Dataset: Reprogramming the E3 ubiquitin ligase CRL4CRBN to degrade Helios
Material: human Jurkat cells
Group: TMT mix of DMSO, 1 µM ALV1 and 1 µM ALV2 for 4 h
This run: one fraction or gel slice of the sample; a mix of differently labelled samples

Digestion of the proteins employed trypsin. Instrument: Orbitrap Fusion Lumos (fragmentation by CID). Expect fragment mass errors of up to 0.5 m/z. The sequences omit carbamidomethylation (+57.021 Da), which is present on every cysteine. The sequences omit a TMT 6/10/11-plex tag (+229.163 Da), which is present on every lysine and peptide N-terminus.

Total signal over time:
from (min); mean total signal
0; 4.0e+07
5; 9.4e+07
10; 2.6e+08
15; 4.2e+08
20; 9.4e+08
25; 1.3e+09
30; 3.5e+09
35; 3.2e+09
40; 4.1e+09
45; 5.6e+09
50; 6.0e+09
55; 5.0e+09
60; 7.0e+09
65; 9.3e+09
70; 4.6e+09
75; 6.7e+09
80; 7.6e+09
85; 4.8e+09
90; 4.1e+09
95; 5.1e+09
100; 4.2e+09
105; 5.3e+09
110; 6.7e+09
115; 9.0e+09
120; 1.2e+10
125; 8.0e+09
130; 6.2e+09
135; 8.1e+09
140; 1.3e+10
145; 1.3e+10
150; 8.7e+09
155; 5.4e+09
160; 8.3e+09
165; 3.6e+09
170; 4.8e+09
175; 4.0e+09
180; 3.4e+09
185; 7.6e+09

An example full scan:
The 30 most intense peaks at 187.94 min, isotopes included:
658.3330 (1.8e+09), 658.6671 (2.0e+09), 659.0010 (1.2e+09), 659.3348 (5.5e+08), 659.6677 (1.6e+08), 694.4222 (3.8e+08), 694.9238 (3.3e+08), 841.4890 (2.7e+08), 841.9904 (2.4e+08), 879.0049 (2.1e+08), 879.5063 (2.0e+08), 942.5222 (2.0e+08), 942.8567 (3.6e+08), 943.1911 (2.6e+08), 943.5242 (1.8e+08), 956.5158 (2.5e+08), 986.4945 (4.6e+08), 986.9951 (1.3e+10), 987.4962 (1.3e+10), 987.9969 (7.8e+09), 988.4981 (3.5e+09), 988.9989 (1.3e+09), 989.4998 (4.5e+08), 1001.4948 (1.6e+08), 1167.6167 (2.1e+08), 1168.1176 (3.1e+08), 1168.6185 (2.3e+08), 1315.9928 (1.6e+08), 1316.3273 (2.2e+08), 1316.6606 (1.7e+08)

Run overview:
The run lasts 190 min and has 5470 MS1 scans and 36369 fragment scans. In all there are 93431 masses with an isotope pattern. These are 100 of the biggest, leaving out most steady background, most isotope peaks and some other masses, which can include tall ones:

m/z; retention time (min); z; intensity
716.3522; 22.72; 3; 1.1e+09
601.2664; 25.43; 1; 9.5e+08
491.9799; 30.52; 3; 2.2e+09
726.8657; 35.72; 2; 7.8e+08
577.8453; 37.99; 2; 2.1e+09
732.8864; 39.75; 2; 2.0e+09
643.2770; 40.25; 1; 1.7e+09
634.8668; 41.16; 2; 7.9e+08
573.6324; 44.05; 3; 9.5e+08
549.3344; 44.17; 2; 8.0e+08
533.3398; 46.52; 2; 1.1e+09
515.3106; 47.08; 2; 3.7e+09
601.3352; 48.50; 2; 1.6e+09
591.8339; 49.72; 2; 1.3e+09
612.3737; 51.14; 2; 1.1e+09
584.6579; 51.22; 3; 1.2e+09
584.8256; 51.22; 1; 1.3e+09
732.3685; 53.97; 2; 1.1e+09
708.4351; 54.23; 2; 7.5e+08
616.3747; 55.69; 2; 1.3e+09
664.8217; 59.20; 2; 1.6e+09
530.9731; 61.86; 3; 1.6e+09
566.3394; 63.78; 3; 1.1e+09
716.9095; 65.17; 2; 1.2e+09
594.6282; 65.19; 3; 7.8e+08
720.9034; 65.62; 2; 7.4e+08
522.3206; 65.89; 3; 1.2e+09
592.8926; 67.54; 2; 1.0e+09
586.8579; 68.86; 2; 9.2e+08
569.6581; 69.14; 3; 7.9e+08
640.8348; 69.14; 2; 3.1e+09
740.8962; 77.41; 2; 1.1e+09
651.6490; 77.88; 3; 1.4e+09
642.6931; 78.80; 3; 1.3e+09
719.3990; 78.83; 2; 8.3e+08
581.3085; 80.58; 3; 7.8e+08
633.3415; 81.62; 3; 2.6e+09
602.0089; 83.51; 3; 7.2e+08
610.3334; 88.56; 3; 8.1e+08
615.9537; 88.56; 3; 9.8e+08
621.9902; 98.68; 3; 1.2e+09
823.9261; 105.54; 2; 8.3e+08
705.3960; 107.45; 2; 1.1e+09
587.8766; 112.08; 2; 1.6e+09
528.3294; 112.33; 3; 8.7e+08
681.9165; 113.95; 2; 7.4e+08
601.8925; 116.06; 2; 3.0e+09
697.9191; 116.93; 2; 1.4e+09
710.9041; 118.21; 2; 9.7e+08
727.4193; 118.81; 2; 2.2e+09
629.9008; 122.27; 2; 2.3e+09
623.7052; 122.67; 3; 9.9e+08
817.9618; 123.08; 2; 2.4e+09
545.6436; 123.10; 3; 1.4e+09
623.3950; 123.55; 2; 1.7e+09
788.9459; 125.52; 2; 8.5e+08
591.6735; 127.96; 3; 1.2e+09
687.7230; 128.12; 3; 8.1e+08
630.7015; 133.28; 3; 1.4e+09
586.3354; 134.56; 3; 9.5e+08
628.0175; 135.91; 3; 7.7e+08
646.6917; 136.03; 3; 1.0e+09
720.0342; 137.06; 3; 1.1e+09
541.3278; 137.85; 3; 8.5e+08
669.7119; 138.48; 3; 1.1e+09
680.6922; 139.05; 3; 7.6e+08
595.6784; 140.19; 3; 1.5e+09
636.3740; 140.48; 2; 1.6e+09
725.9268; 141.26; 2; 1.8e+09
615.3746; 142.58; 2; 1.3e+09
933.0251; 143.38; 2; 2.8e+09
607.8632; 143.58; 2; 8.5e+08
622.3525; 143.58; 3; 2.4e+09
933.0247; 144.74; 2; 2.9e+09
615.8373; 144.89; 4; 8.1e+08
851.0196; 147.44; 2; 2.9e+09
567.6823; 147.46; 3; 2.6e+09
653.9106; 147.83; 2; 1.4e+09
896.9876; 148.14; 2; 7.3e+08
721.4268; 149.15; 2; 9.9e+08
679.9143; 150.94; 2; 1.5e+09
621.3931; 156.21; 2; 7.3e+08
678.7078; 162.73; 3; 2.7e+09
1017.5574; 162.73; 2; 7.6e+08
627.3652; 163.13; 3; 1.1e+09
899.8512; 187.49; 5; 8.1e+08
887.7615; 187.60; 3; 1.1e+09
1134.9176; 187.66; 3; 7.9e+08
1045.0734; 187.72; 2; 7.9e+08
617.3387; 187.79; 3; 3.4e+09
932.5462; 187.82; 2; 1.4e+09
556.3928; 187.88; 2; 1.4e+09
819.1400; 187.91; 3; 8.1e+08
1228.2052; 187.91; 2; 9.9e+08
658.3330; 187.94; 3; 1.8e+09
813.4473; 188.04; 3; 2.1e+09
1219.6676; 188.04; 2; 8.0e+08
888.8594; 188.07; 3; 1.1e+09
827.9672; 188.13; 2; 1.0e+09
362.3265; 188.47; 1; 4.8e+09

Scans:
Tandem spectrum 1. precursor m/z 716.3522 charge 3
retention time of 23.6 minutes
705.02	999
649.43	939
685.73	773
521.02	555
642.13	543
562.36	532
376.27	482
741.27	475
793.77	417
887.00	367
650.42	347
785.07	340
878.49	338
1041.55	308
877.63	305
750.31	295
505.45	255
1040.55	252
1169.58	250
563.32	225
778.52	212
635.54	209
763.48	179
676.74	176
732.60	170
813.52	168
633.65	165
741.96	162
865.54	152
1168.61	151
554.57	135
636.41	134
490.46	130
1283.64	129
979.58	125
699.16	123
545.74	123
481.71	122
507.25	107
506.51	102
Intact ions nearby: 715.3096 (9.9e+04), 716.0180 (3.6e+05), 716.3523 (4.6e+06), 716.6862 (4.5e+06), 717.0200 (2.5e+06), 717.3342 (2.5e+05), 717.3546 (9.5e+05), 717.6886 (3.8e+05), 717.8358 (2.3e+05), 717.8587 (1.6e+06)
Fragment assignments: 376.27 = y1 | 490.46 = y7++ | 505.45 = y2 | 506.51 = y2 M+1 | 507.25 = b2 | 521.02 = b6++ | 554.57 = y8++ | 562.36 = y3 | 563.32 = y3 M+1 | 635.54 = b3 | 642.13 = b8++ | 649.43 = y4 | 650.42 = y4 M+1 | 685.73 = b9++ | 750.31 = b10++ | 763.48 = b4 | 778.52 = y5 | 793.77 = b11++ | 865.54 = y6 | 877.63 = b5 or b13-H2O++ | 979.58 = y7 | 1040.55 = b6 | 1168.61 = b7
Candidate: NYQQNYQNSESGEK
Conf.: confident

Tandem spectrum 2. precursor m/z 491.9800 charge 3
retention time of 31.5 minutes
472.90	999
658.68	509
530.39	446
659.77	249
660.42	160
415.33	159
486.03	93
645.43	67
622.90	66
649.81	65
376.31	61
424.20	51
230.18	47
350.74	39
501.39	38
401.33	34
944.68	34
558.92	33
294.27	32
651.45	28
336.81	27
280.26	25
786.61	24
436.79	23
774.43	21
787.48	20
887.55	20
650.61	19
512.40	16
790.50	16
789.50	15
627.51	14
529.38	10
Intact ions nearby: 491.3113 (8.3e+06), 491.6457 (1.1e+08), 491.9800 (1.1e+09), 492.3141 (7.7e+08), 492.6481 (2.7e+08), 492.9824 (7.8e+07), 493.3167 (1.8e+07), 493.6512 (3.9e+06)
Fragment assignments: 294.27 = b1++ | 350.74 = b2++ | 376.31 = y1 | 415.33 = b3++ | 472.90 = b4++ | 486.03 = precursor-H2O+++ | 501.39 = b5++ | 530.39 = y3 | 645.43 = y4 | 774.43 = y5 | 887.55 = y6 | 944.68 = b4
Candidate: KLEDGPK
Conf.: confident

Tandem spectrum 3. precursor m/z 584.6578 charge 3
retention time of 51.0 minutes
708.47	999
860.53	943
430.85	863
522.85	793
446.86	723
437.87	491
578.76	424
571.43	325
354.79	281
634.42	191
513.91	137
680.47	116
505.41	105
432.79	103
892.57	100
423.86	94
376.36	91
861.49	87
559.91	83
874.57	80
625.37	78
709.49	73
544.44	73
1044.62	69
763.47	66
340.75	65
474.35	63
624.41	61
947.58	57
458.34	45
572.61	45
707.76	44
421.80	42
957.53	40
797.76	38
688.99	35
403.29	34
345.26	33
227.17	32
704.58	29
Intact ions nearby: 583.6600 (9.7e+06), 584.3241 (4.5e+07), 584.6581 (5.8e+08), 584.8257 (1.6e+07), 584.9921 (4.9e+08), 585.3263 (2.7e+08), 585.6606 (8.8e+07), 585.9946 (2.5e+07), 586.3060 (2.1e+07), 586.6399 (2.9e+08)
Fragment assignments: 345.26 = b1 | 354.79 = b4++ | 376.36 = y1 | 403.29 = b5++ | 421.80 = y5-H2O++ | 430.85 = y5++ | 437.87 = b6-H2O++ | 446.86 = b6++ | 458.34 = b2 | 474.35 = y6++ | 505.41 = y2 | 513.91 = y7-H2O++ | 522.85 = y7++ | 559.91 = b8++ | 571.43 = b3 | 572.61 = b3 M+1 | 578.76 = precursor-H2O+++ | 624.41 = b9++ | 634.42 = y3 | 688.99 = b10++ | 704.58 = y10++ | 708.47 = b4 | 709.49 = b4 M+1 | 763.47 = y4 | 860.53 = y5 | 861.49 = y5 M+1 | 874.57 = b6-H2O | 892.57 = b6 | 947.58 = y6 | 1044.62 = y7
Candidate: DLLHPSPEEEK
Conf.: confident

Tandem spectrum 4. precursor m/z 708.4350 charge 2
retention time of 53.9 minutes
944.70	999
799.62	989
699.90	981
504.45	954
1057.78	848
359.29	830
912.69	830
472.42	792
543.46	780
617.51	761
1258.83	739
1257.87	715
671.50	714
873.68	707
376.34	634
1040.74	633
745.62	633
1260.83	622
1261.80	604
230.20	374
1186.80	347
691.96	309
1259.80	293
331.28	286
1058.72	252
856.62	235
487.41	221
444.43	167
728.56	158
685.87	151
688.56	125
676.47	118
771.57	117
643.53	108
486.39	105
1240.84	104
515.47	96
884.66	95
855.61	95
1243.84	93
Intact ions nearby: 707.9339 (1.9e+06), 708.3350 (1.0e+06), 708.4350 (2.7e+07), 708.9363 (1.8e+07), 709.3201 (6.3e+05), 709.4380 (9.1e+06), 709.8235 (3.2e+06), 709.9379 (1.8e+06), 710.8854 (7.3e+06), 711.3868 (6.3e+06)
Fragment assignments: 331.28 = a1 | 359.29 = b1 | 376.34 = y1 | 444.43 = a2 | 472.42 = b2 | 486.39 = y2-H2O | 487.41 = y2-NH3 | 504.45 = y2 | 515.47 = a3 | 543.46 = b3 | 617.51 = y3 | 643.53 = a4 | 671.50 = b4 | 699.90 = precursor-H2O++ | 728.56 = y4-NH3 | 745.62 = y4 | 771.57 = a5 | 799.62 = b5 | 855.61 = y5-H2O | 856.62 = y5-NH3 | 873.68 = y5 | 884.66 = a6 | 912.69 = b6 | 944.70 = y6 | 1040.74 = b7 | 1057.78 = y7 | 1058.72 = y7 M+1
Candidate: ELAQQIQK
Conf.: confident

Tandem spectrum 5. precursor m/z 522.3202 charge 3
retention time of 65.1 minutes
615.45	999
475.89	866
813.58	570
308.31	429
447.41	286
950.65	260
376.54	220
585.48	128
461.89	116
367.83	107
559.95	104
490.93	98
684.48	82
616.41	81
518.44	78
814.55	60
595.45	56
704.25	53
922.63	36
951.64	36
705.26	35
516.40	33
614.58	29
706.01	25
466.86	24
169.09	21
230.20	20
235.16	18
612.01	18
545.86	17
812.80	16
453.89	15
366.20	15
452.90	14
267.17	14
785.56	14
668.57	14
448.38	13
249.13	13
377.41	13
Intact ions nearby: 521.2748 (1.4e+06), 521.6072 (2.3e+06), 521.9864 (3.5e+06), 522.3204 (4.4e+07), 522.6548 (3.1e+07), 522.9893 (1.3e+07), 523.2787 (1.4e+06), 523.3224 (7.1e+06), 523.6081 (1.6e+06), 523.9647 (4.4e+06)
Fragment assignments: 308.31 = y4++ | 376.54 = y1 or y5++ | 447.41 = y2 | 448.38 = y2 M+1 | 466.86 = b6-H2O++ | 475.89 = b6++ | 490.93 = y7++ | 518.44 = y3 | 559.95 = b8++ | 585.48 = b3 | 595.45 = b9++ | 615.45 = y4 | 616.41 = y4 M+1 | 684.48 = b4 | 813.58 = b5 | 814.55 = b5 M+1 | 922.63 = a6 | 950.65 = b6 | 951.64 = b6 M+1
Candidate: LLEVEHPAAK
Conf.: confident

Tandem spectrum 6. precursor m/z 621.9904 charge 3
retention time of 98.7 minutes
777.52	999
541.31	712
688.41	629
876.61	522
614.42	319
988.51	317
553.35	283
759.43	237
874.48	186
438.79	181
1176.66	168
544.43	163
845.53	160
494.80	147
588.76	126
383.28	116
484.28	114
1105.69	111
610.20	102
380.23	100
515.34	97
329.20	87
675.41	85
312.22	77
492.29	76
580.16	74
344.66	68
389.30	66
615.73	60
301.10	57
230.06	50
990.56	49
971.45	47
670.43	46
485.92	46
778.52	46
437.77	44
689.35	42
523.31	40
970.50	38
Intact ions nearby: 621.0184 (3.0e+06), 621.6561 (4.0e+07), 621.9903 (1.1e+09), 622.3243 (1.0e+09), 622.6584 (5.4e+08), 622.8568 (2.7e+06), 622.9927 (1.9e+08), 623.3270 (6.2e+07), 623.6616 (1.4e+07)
Fragment assignments: 312.22 = y2 | 344.66 = y6++ | 380.23 = y7++ | 383.28 = y3 | 389.30 = b5++ | 437.77 = y8++ | 438.79 = b6++ | 484.28 = y4 | 485.92 = y9-H2O++ | 494.80 = y9++ | 515.34 = b3 | 523.31 = y5-H2O | 541.31 = y5 | 544.43 = y10++ or b8-H2O++ | 553.35 = b8++ | 588.76 = b9++ | 614.42 = b4 | 670.43 = y6-H2O | 675.41 = y12++ | 688.41 = y6 | 689.35 = y6 M+1 | 759.43 = y7 | 777.52 = b5 | 778.52 = b5 M+1 | 845.53 = b14++ | 874.48 = y8 | 876.61 = b6 | 970.50 = y9-H2O | 971.45 = y9-NH3 | 988.51 = y9 | 990.56 = b7 | 1105.69 = b8 | 1176.66 = b9
Candidate: LGDVYVNDAFGTAHR
Conf.: confident

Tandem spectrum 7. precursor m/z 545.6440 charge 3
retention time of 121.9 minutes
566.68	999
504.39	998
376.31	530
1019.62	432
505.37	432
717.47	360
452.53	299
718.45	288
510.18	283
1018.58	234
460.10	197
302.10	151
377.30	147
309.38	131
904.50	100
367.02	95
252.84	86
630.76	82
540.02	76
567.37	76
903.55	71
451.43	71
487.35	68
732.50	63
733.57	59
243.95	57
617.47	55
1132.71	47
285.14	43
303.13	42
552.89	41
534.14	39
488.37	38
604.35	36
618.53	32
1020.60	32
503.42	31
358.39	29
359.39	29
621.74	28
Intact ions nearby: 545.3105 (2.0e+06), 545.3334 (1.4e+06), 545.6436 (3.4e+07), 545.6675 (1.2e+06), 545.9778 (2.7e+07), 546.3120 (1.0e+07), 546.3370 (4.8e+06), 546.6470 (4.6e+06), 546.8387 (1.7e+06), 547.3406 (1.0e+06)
Fragment assignments: 252.84 = y2++ | 309.38 = y3++ | 358.39 = y1-H2O | 367.02 = y4++ | 376.31 = y1 | 377.30 = y1 M+1 | 452.53 = b6++ | 460.10 = y5++ | 487.35 = y2-NH3 | 503.42 = b3 | 504.39 = y2 | 505.37 = y2 M+1 | 510.18 = b7++ | 566.68 = b8++ or y7++ | 604.35 = b4 | 617.47 = y3 | 630.76 = b9++ | 717.47 = b5 | 732.50 = y4 | 903.55 = b6 | 1018.58 = b7 | 1132.71 = y7
Candidate: SADTLWDIQK
Conf.: confident

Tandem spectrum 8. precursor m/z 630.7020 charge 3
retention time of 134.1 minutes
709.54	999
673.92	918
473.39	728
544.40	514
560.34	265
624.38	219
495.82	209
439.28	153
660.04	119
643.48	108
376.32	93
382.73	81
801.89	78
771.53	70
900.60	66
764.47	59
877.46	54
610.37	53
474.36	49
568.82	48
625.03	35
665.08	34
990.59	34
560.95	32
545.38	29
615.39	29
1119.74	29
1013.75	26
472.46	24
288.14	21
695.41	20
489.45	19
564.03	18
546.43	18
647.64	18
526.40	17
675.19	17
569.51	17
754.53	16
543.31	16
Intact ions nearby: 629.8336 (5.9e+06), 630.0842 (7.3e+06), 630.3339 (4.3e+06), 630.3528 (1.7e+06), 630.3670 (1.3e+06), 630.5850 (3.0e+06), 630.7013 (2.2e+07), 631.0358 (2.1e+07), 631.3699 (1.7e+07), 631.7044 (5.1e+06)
Fragment assignments: 376.32 = y1 | 382.73 = b4++ | 439.28 = b5++ | 473.39 = y2 | 474.36 = y2 M+1 | 495.82 = b6++ | 544.40 = y3 | 545.38 = y3 M+1 | 560.34 = b7++ | 610.37 = b3-NH3 | 615.39 = b8-H2O++ | 624.38 = b8++ | 643.48 = y4 | 665.08 = b9-H2O++ | 673.92 = b9++ | 709.54 = b10++ | 764.47 = b4 | 771.53 = y5 | 877.46 = b5 | 900.60 = y6 | 990.59 = b6 | 1013.75 = y7 | 1119.74 = b7
Candidate: AYYHLLEQVAPK
Conf.: confident

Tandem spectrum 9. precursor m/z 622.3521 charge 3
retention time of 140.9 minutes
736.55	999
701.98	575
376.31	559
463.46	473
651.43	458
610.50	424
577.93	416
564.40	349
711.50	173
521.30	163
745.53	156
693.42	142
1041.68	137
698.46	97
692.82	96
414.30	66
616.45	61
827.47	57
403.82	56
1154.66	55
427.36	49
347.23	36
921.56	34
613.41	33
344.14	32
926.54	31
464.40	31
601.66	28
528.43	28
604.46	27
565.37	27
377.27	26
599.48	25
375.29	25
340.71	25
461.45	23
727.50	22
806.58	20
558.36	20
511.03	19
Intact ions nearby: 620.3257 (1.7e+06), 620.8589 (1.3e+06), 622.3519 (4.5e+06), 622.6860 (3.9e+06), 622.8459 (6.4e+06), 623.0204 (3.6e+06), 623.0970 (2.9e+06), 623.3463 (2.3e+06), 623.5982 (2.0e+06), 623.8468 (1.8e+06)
Fragment assignments: 376.31 = y1 | 377.27 = y1 M+1 | 414.30 = b6++ | 461.45 = y6-H2O++ | 463.46 = y2 | 464.40 = y2 M+1 | 521.30 = b8++ | 564.40 = y3 | 565.37 = y3 M+1 | 577.93 = b9++ | 599.48 = b4 | 616.45 = precursor-H2O+++ | 651.43 = b10++ | 692.82 = b11-H2O++ | 698.46 = b5 | 701.98 = b11++ | 711.50 = y4 | 736.55 = b12-H2O++ | 745.53 = b12++ | 806.58 = y5-H2O | 827.47 = b6 | 921.56 = y6-H2O | 926.54 = b7 | 1041.68 = b8 | 1154.66 = b9
Candidate: GNPTVEVDLFTSK
Conf.: confident

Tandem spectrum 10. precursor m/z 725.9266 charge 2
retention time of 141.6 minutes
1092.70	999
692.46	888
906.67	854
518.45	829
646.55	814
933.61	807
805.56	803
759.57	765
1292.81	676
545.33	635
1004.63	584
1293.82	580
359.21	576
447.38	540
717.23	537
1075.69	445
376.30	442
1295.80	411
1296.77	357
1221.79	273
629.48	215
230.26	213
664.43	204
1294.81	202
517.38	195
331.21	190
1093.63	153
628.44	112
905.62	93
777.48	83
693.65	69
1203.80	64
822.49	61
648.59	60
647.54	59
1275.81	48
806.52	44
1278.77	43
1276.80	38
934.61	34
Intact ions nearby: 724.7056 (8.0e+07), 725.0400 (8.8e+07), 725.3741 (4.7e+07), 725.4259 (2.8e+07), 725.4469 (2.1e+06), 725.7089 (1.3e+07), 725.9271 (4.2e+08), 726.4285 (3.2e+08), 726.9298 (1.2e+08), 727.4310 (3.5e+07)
Fragment assignments: 331.21 = a1 | 359.21 = b1 | 376.30 = y1 | 447.38 = y2 | 517.38 = a2 | 518.45 = y3 | 545.33 = b2 | 628.44 = y4-H2O | 629.48 = y4-NH3 | 646.55 = y4 | 647.54 = y4 M+1 | 664.43 = a3 | 692.46 = b3 | 693.65 = b3 M+1 | 717.23 = precursor-H2O++ | 759.57 = y5 | 777.48 = a4 | 805.56 = b4 | 806.52 = b4 M+1 | 905.62 = a5 | 906.67 = y6 | 933.61 = b5 | 934.61 = b5 M+1 | 1004.63 = b6 | 1075.69 = b7 | 1092.70 = y7 | 1093.63 = y7 M+1
Candidate: EWFLQAAK
Conf.: confident

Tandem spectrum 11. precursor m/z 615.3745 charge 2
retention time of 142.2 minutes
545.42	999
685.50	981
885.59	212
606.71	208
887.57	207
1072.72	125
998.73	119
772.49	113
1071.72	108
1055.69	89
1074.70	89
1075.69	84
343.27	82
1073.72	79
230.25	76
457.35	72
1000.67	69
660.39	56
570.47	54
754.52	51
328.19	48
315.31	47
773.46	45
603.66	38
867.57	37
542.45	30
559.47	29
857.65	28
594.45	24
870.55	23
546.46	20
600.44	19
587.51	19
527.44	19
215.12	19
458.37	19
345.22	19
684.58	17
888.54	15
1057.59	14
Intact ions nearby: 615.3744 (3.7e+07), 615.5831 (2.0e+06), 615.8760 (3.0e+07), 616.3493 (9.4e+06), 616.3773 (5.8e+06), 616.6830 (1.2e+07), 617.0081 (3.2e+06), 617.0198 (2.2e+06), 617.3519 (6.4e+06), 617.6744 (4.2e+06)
Fragment assignments: 215.12 = y2-NH3 | 315.31 = a1 | 328.19 = y3-NH3 | 343.27 = b1 | 345.22 = y3 | 457.35 = b2 | 527.44 = y5-H2O | 542.45 = a3 | 545.42 = y5 | 546.46 = y5 M+1 | 570.47 = b3 | 606.71 = precursor-H2O++ | 660.39 = y6 | 685.50 = b4 | 754.52 = b5-H2O | 772.49 = b5 | 857.65 = a6 | 867.57 = b6-H2O | 870.55 = y8-NH3 | 885.59 = b6 | 887.57 = y8 | 888.54 = y8 M+1 | 998.73 = b7 | 1055.69 = b8
Candidate: LNLDSIIGR
Conf.: confident

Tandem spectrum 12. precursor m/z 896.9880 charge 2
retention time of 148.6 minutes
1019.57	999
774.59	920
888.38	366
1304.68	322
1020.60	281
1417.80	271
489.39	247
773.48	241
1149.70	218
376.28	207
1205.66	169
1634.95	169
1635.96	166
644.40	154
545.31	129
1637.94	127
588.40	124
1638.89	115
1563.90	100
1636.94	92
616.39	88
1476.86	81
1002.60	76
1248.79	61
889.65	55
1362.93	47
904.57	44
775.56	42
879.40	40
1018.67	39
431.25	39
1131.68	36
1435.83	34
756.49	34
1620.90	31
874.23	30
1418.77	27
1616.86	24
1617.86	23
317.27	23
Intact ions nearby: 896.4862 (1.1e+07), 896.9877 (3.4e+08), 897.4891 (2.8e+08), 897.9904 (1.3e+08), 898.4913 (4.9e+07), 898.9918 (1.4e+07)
Fragment assignments: 317.27 = b1 | 376.28 = y1 | 431.25 = b2 | 489.39 = y2 | 545.31 = b3 | 588.40 = y3 | 616.39 = a4 | 644.40 = b4 | 773.48 = b5 | 774.59 = y4 | 775.56 = y4 M+1 | 888.38 = precursor-H2O++ | 889.65 = y5 | 904.57 = b6 | 1019.57 = b7 | 1131.68 = y7-H2O | 1149.70 = y7 | 1205.66 = b8 | 1248.79 = y8 | 1304.68 = b9 | 1362.93 = y9 | 1417.80 = b10 | 1418.77 = b10 M+1 | 1476.86 = y10
Candidate: SNNVEMDWVLK
Conf.: confident

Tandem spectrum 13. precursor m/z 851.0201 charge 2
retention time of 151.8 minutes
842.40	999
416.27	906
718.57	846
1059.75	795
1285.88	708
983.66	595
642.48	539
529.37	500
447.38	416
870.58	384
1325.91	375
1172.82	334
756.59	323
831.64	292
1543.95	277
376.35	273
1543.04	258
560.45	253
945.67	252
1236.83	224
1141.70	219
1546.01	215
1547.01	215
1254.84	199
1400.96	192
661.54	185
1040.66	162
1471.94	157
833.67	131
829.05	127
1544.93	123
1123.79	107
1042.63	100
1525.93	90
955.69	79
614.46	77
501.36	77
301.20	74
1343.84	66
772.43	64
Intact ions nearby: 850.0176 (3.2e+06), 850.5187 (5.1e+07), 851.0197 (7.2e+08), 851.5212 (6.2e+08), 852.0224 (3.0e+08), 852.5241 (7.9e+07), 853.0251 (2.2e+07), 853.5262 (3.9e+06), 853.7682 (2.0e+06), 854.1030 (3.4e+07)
Fragment assignments: 301.20 = b1 | 376.35 = y1 | 416.27 = b2 | 447.38 = y2 | 501.36 = a3 | 529.37 = b3 | 560.45 = y3 | 614.46 = a4 | 642.48 = b4 | 661.54 = y4 | 718.57 = y5 | 756.59 = b5 | 831.64 = y6 | 842.40 = precursor-H2O++ | 870.58 = b6 | 945.67 = y7 | 955.69 = a7 | 983.66 = b7 | 1040.66 = b8 | 1042.63 = y8-NH3 | 1059.75 = y8 | 1123.79 = b9-H2O | 1141.70 = b9 | 1172.82 = y9 | 1236.83 = b10-H2O | 1254.84 = b10 | 1285.88 = y10 | 1325.91 = b11 | 1400.96 = y11
Candidate: ADLINNLGTIAK
Conf.: confident

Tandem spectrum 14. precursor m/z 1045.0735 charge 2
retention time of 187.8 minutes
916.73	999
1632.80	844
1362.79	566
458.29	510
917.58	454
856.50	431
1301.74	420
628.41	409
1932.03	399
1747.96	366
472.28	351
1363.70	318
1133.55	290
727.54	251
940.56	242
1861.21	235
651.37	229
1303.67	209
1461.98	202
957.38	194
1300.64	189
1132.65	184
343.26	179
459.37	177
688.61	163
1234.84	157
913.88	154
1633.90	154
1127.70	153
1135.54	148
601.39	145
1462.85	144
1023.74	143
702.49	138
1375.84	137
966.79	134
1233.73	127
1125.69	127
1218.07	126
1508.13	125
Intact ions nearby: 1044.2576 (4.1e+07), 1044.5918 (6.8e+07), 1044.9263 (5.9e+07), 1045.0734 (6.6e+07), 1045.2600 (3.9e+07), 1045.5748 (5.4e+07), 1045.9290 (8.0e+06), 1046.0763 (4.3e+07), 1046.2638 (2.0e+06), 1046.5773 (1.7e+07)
Fragment assignments: 343.26 = b1 | 458.29 = b2 | 459.37 = b2 M+1 | 472.28 = y4 | 601.39 = y5 | 628.41 = b4 | 727.54 = b5 | 856.50 = b6 | 940.56 = b7-NH3 | 957.38 = b7 | 1127.70 = a9 | 1132.65 = y10 | 1233.73 = y11 | 1362.79 = y12 | 1363.70 = y12 M+1 | 1375.84 = b11
Candidate: LDGLVETPTGYIESLPR
Conf.: confident

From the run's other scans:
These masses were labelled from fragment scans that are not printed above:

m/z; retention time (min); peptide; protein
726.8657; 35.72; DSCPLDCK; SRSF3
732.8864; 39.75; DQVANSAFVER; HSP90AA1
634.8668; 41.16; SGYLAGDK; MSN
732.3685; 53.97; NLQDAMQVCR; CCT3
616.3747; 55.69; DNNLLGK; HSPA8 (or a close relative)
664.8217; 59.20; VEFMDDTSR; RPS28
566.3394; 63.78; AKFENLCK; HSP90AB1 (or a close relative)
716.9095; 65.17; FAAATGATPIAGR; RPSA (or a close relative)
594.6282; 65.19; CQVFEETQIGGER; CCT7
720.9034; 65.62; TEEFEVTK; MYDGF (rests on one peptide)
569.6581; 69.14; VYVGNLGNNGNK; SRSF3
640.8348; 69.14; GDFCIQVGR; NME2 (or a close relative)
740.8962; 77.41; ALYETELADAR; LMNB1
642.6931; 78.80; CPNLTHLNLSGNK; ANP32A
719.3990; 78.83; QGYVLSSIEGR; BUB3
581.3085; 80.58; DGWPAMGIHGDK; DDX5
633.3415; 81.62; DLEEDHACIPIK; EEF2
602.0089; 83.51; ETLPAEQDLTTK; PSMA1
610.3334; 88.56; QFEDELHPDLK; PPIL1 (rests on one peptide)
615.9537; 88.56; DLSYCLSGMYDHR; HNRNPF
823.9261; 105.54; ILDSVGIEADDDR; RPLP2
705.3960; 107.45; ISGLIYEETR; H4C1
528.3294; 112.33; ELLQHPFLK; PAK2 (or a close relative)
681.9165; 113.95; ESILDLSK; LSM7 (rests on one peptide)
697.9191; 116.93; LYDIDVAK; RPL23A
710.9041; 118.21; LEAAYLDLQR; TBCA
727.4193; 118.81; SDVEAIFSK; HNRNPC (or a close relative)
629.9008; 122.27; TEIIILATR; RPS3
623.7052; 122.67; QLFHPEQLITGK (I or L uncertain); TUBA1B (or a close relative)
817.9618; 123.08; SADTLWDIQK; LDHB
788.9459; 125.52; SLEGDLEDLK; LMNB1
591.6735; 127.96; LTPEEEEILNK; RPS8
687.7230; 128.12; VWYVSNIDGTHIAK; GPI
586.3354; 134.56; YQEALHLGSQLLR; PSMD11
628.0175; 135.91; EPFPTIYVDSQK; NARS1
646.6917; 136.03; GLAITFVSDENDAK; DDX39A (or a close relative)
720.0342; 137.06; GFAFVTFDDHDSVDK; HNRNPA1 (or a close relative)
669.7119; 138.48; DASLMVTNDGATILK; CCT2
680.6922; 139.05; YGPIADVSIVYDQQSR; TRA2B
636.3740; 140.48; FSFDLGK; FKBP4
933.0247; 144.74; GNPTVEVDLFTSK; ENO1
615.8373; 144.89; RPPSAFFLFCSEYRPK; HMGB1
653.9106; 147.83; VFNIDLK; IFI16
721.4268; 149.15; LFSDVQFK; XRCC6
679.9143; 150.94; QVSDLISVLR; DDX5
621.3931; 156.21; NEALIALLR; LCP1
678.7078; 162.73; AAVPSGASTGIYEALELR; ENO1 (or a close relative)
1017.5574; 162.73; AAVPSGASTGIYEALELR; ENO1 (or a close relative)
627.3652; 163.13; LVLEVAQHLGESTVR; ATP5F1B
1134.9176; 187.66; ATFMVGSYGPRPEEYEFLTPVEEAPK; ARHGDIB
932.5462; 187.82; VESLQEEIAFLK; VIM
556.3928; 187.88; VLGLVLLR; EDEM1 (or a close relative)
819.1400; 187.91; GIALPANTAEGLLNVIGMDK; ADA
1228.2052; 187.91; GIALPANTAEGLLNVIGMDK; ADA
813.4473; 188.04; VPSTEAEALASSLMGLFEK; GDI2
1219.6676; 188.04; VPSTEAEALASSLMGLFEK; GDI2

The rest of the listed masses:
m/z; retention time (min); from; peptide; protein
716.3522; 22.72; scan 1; NYQQNYQNSESGEK; YBX1
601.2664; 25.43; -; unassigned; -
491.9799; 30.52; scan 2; KLEDGPK; EEF1A1 (or a close relative)
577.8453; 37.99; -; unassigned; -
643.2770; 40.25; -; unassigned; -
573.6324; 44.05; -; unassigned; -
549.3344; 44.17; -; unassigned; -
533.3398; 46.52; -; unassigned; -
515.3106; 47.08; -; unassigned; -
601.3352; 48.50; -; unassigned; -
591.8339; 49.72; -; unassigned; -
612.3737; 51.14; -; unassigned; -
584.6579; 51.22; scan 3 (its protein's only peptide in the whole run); DLLHPSPEEEK; RPS27 (rests on one peptide)
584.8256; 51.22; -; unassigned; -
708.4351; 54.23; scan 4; ELAQQIQK; EIF4A1 (or a close relative)
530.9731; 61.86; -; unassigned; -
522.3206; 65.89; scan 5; LLEVEHPAAK; TCP1
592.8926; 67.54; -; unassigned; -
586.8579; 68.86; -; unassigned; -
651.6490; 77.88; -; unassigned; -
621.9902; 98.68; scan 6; LGDVYVNDAFGTAHR; PGK1 (or a close relative)
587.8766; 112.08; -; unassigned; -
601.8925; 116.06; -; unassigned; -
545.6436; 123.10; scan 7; SADTLWDIQK; LDHB
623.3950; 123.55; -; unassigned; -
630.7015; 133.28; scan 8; AYYHLLEQVAPK; LCP1
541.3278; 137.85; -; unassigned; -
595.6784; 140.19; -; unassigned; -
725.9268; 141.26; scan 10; EWFLQAAK; GPI
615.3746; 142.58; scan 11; LNLDSIIGR; PPP1CA
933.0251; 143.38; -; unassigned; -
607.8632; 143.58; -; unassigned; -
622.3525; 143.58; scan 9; GNPTVEVDLFTSK; ENO1
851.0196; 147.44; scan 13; ADLINNLGTIAK; HSP90AA1 (or a close relative)
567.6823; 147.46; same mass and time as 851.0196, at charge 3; ADLINNLGTIAK; HSP90AA1 (or a close relative)
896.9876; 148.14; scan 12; SNNVEMDWVLK; HNRNPH1
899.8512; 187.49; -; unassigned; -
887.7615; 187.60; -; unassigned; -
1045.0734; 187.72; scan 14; LDGLVETPTGYIESLPR; NAP1L1
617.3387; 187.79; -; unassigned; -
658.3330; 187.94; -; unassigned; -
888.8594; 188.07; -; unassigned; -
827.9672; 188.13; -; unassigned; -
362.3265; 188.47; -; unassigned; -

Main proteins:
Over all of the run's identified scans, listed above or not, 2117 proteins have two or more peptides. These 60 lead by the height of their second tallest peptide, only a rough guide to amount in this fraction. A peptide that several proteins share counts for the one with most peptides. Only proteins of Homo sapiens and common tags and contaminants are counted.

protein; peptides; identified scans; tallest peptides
Alpha-enolase (ENO1, P06733); 16; 58; 2.9e+09 2.7e+09 3.9e+08
Heat shock protein HSP 90-alpha (HSP90AA1, P07900); 30; 90; 2.9e+09 2.0e+09 6.7e+08
Tubulin beta chain (TUBB, P07437); 17; 97; 2.0e+09 1.1e+09 1.1e+08
Lamin-B1 (LMNB1, P20700); 9; 18; 1.1e+09 8.5e+08 4.1e+08
Glucose-6-phosphate isomerase (GPI, P06744); 8; 17; 1.8e+09 8.1e+08 1.8e+07
Probable ATP-dependent RNA helicase DDX5 (DDX5, P17844); 8; 32; 1.5e+09 7.8e+08 4.4e+08
Serine/arginine-rich splicing factor 3 (SRSF3, P84103); 3; 7; 7.9e+08 7.8e+08 1.6e+06
Plastin-2 (LCP1, P13796); 20; 36; 1.4e+09 7.3e+08 2.0e+08
Heat shock cognate 71 kDa protein (HSPA8, P11142); 28; 96; 1.3e+09 6.3e+08 2.3e+08
Rab GDP dissociation inhibitor beta (GDI2, P50395); 10; 25; 8.0e+08 5.7e+08 4.0e+08
Acidic leucine-rich nuclear phosphoprotein 32 family member A (ANP32A, P39687); 4; 10; 1.3e+09 5.7e+08 3.0e+07
Splicing factor 3B subunit 1 (SF3B1, O75533); 10; 17; 6.3e+08 5.3e+08 1.7e+08
Myosin-9 (MYH9, P35579); 26; 57; 7.1e+08 5.1e+08 1.0e+08
T-complex protein 1 subunit beta (CCT2, P78371); 11; 32; 1.1e+09 5.1e+08 1.8e+08
Stress-70 protein, mitochondrial (HSPA9, P38646); 8; 17; 5.4e+08 5.1e+08 2.5e+08
Proteasome subunit alpha type-1 (PSMA1, P25786); 5; 32; 7.2e+08 4.9e+08 2.3e+06
Poly(U)-binding-splicing factor PUF60 (PUF60, Q9UHX1); 4; 6; 7.2e+08 4.8e+08 1.2e+07
Heat shock 70 kDa protein 4 (HSPA4, P34932); 12; 25; 5.8e+08 4.5e+08 2.2e+08
Small ribosomal subunit protein uS3 (RPS3, P23396); 9; 12; 2.3e+09 4.5e+08 4.5e+07
Heterogeneous nuclear ribonucleoprotein D-like (HNRNPDL, O14979); 6; 15; 1.9e+09 4.4e+08 4.1e+07
Thioredoxin-dependent peroxide reductase, mitochondrial (PRDX3, P30048); 6; 22; 4.6e+08 4.1e+08 2.1e+08
Moesin (MSN, P26038); 8; 15; 7.9e+08 4.0e+08 1.4e+08
Asparagine--tRNA ligase, cytoplasmic (NARS1, O43776); 4; 13; 7.7e+08 3.8e+08 3.7e+07
Adenosine deaminase (ADA, P00813); 4; 9; 9.9e+08 3.7e+08 1.9e+07
T-complex protein 1 subunit gamma (CCT3, P49368); 13; 48; 1.1e+09 3.6e+08 2.6e+08
T-complex protein 1 subunit eta (CCT7, Q99832); 10; 23; 7.8e+08 3.6e+08 1.3e+08
Non-selective voltage-gated ion channel VDAC1 (VDAC1, P21796); 5; 14; 3.8e+08 3.6e+08 1.1e+07
Tubulin alpha-1B chain (TUBA1B, P68363) (or a close relative); 18; 60; 9.9e+08 3.5e+08 1.9e+08
Gamma-interferon-inducible protein 16 (IFI16, Q16666); 7; 20; 1.4e+09 3.1e+08 2.6e+08
Dedicator of cytokinesis protein 2 (DOCK2, Q92608); 9; 15; 3.8e+08 3.0e+08 1.6e+08
Spectrin beta chain, non-erythrocytic 1 (SPTBN1, Q01082); 25; 52; 4.0e+08 2.9e+08 1.7e+08
Transketolase (TKT, P29401); 13; 25; 6.8e+08 2.9e+08 1.6e+07
Serine/threonine-protein phosphatase PP1-alpha catalytic subunit (PPP1CA, P62136); 4; 5; 1.3e+09 2.9e+08 7.8e+06
Regulator of nonsense transcripts 1 (UPF1, Q92900); 12; 18; 4.9e+08 2.8e+08 1.2e+07
Septin-1 (SEPTIN1, Q8WYJ6); 5; 11; 3.7e+08 2.8e+08 7.4e+06
Cullin-associated NEDD8-dissociated protein 1 (CAND1, Q86VP6); 10; 12; 2.9e+08 2.7e+08 1.5e+08
rRNA 2'-O-methyltransferase fibrillarin (FBL, P22087); 6; 11; 7.2e+08 2.7e+08 9.3e+07
Deoxyhypusine synthase (DHPS, P49366); 2; 3; 3.8e+08 2.7e+08
Spectrin alpha chain, non-erythrocytic 1 (SPTAN1, Q13813); 21; 31; 4.2e+08 2.6e+08 2.3e+08
Peptidyl-prolyl cis-trans isomerase FKBP4 (FKBP4, Q02790); 6; 9; 1.6e+09 2.6e+08 5.6e+07
Actin, cytoplasmic 1 (ACTB, P60709); 24; 57; 6.5e+08 2.4e+08 2.2e+08
Filamin-A (FLNA, P21333); 19; 28; 5.4e+08 2.4e+08 2.0e+08
Phenylalanine--tRNA ligase beta subunit (FARSB, Q9NSD9); 6; 7; 4.6e+08 2.4e+08 1.6e+08
DNA-dependent protein kinase catalytic subunit (PRKDC, P78527); 20; 23; 3.3e+08 2.3e+08 1.5e+08
ATP-citrate synthase (ACLY, P53396); 10; 16; 2.5e+08 2.3e+08 8.3e+07
Protein CDV3 homolog (CDV3, Q9UKY7); 4; 11; 2.6e+08 2.3e+08 4.5e+07
Filamin-B (FLNB, O75369); 15; 32; 5.2e+08 2.2e+08 2.0e+08
Chloride intracellular channel protein 1 (CLIC1, O00299); 3; 15; 4.4e+08 2.2e+08 6.2e+05
Heat shock protein HSP 90-beta (HSP90AB1, P08238); 18; 53; 1.1e+09 2.1e+08 1.5e+08
Heterogeneous nuclear ribonucleoproteins A2/B1 (HNRNPA2B1, P22626); 7; 32; 3.3e+08 2.1e+08 1.5e+08
Phosphoglycerate kinase 1 (PGK1, P00558); 16; 28; 1.2e+09 2.1e+08 1.1e+08
Fructose-bisphosphate aldolase A (ALDOA, P04075); 10; 14; 9.6e+08 2.1e+08 1.3e+08
Guanine nucleotide-binding protein G(i) subunit alpha-2 (GNAI2, P04899); 5; 7; 2.4e+08 2.1e+08 2.5e+06
Nucleolar protein 56 (NOP56, O00567); 4; 7; 3.2e+08 2.1e+08 3.8e+07
Signal recognition particle 14 kDa protein (SRP14, P37108); 4; 7; 3.3e+08 2.1e+08 1.6e+07
DNA ligase 1 (LIG1, P18858); 4; 6; 3.4e+08 2.1e+08 5.5e+07
Glyceraldehyde-3-phosphate dehydrogenase (GAPDH, P04406); 17; 41; 5.8e+08 2.0e+08 3.3e+07
Probable ATP-dependent RNA helicase DDX17 (DDX17, Q92841); 14; 20; 4.5e+08 2.0e+08 6.3e+07
Complement component 1 Q subcomponent-binding protein, mitochondrial (C1QBP, Q07021); 3; 14; 5.0e+08 2.0e+08 6.0e+06
Core histone macro-H2A.1 (MACROH2A1, O75367); 4; 9; 5.8e+08 2.0e+08 1.6e+08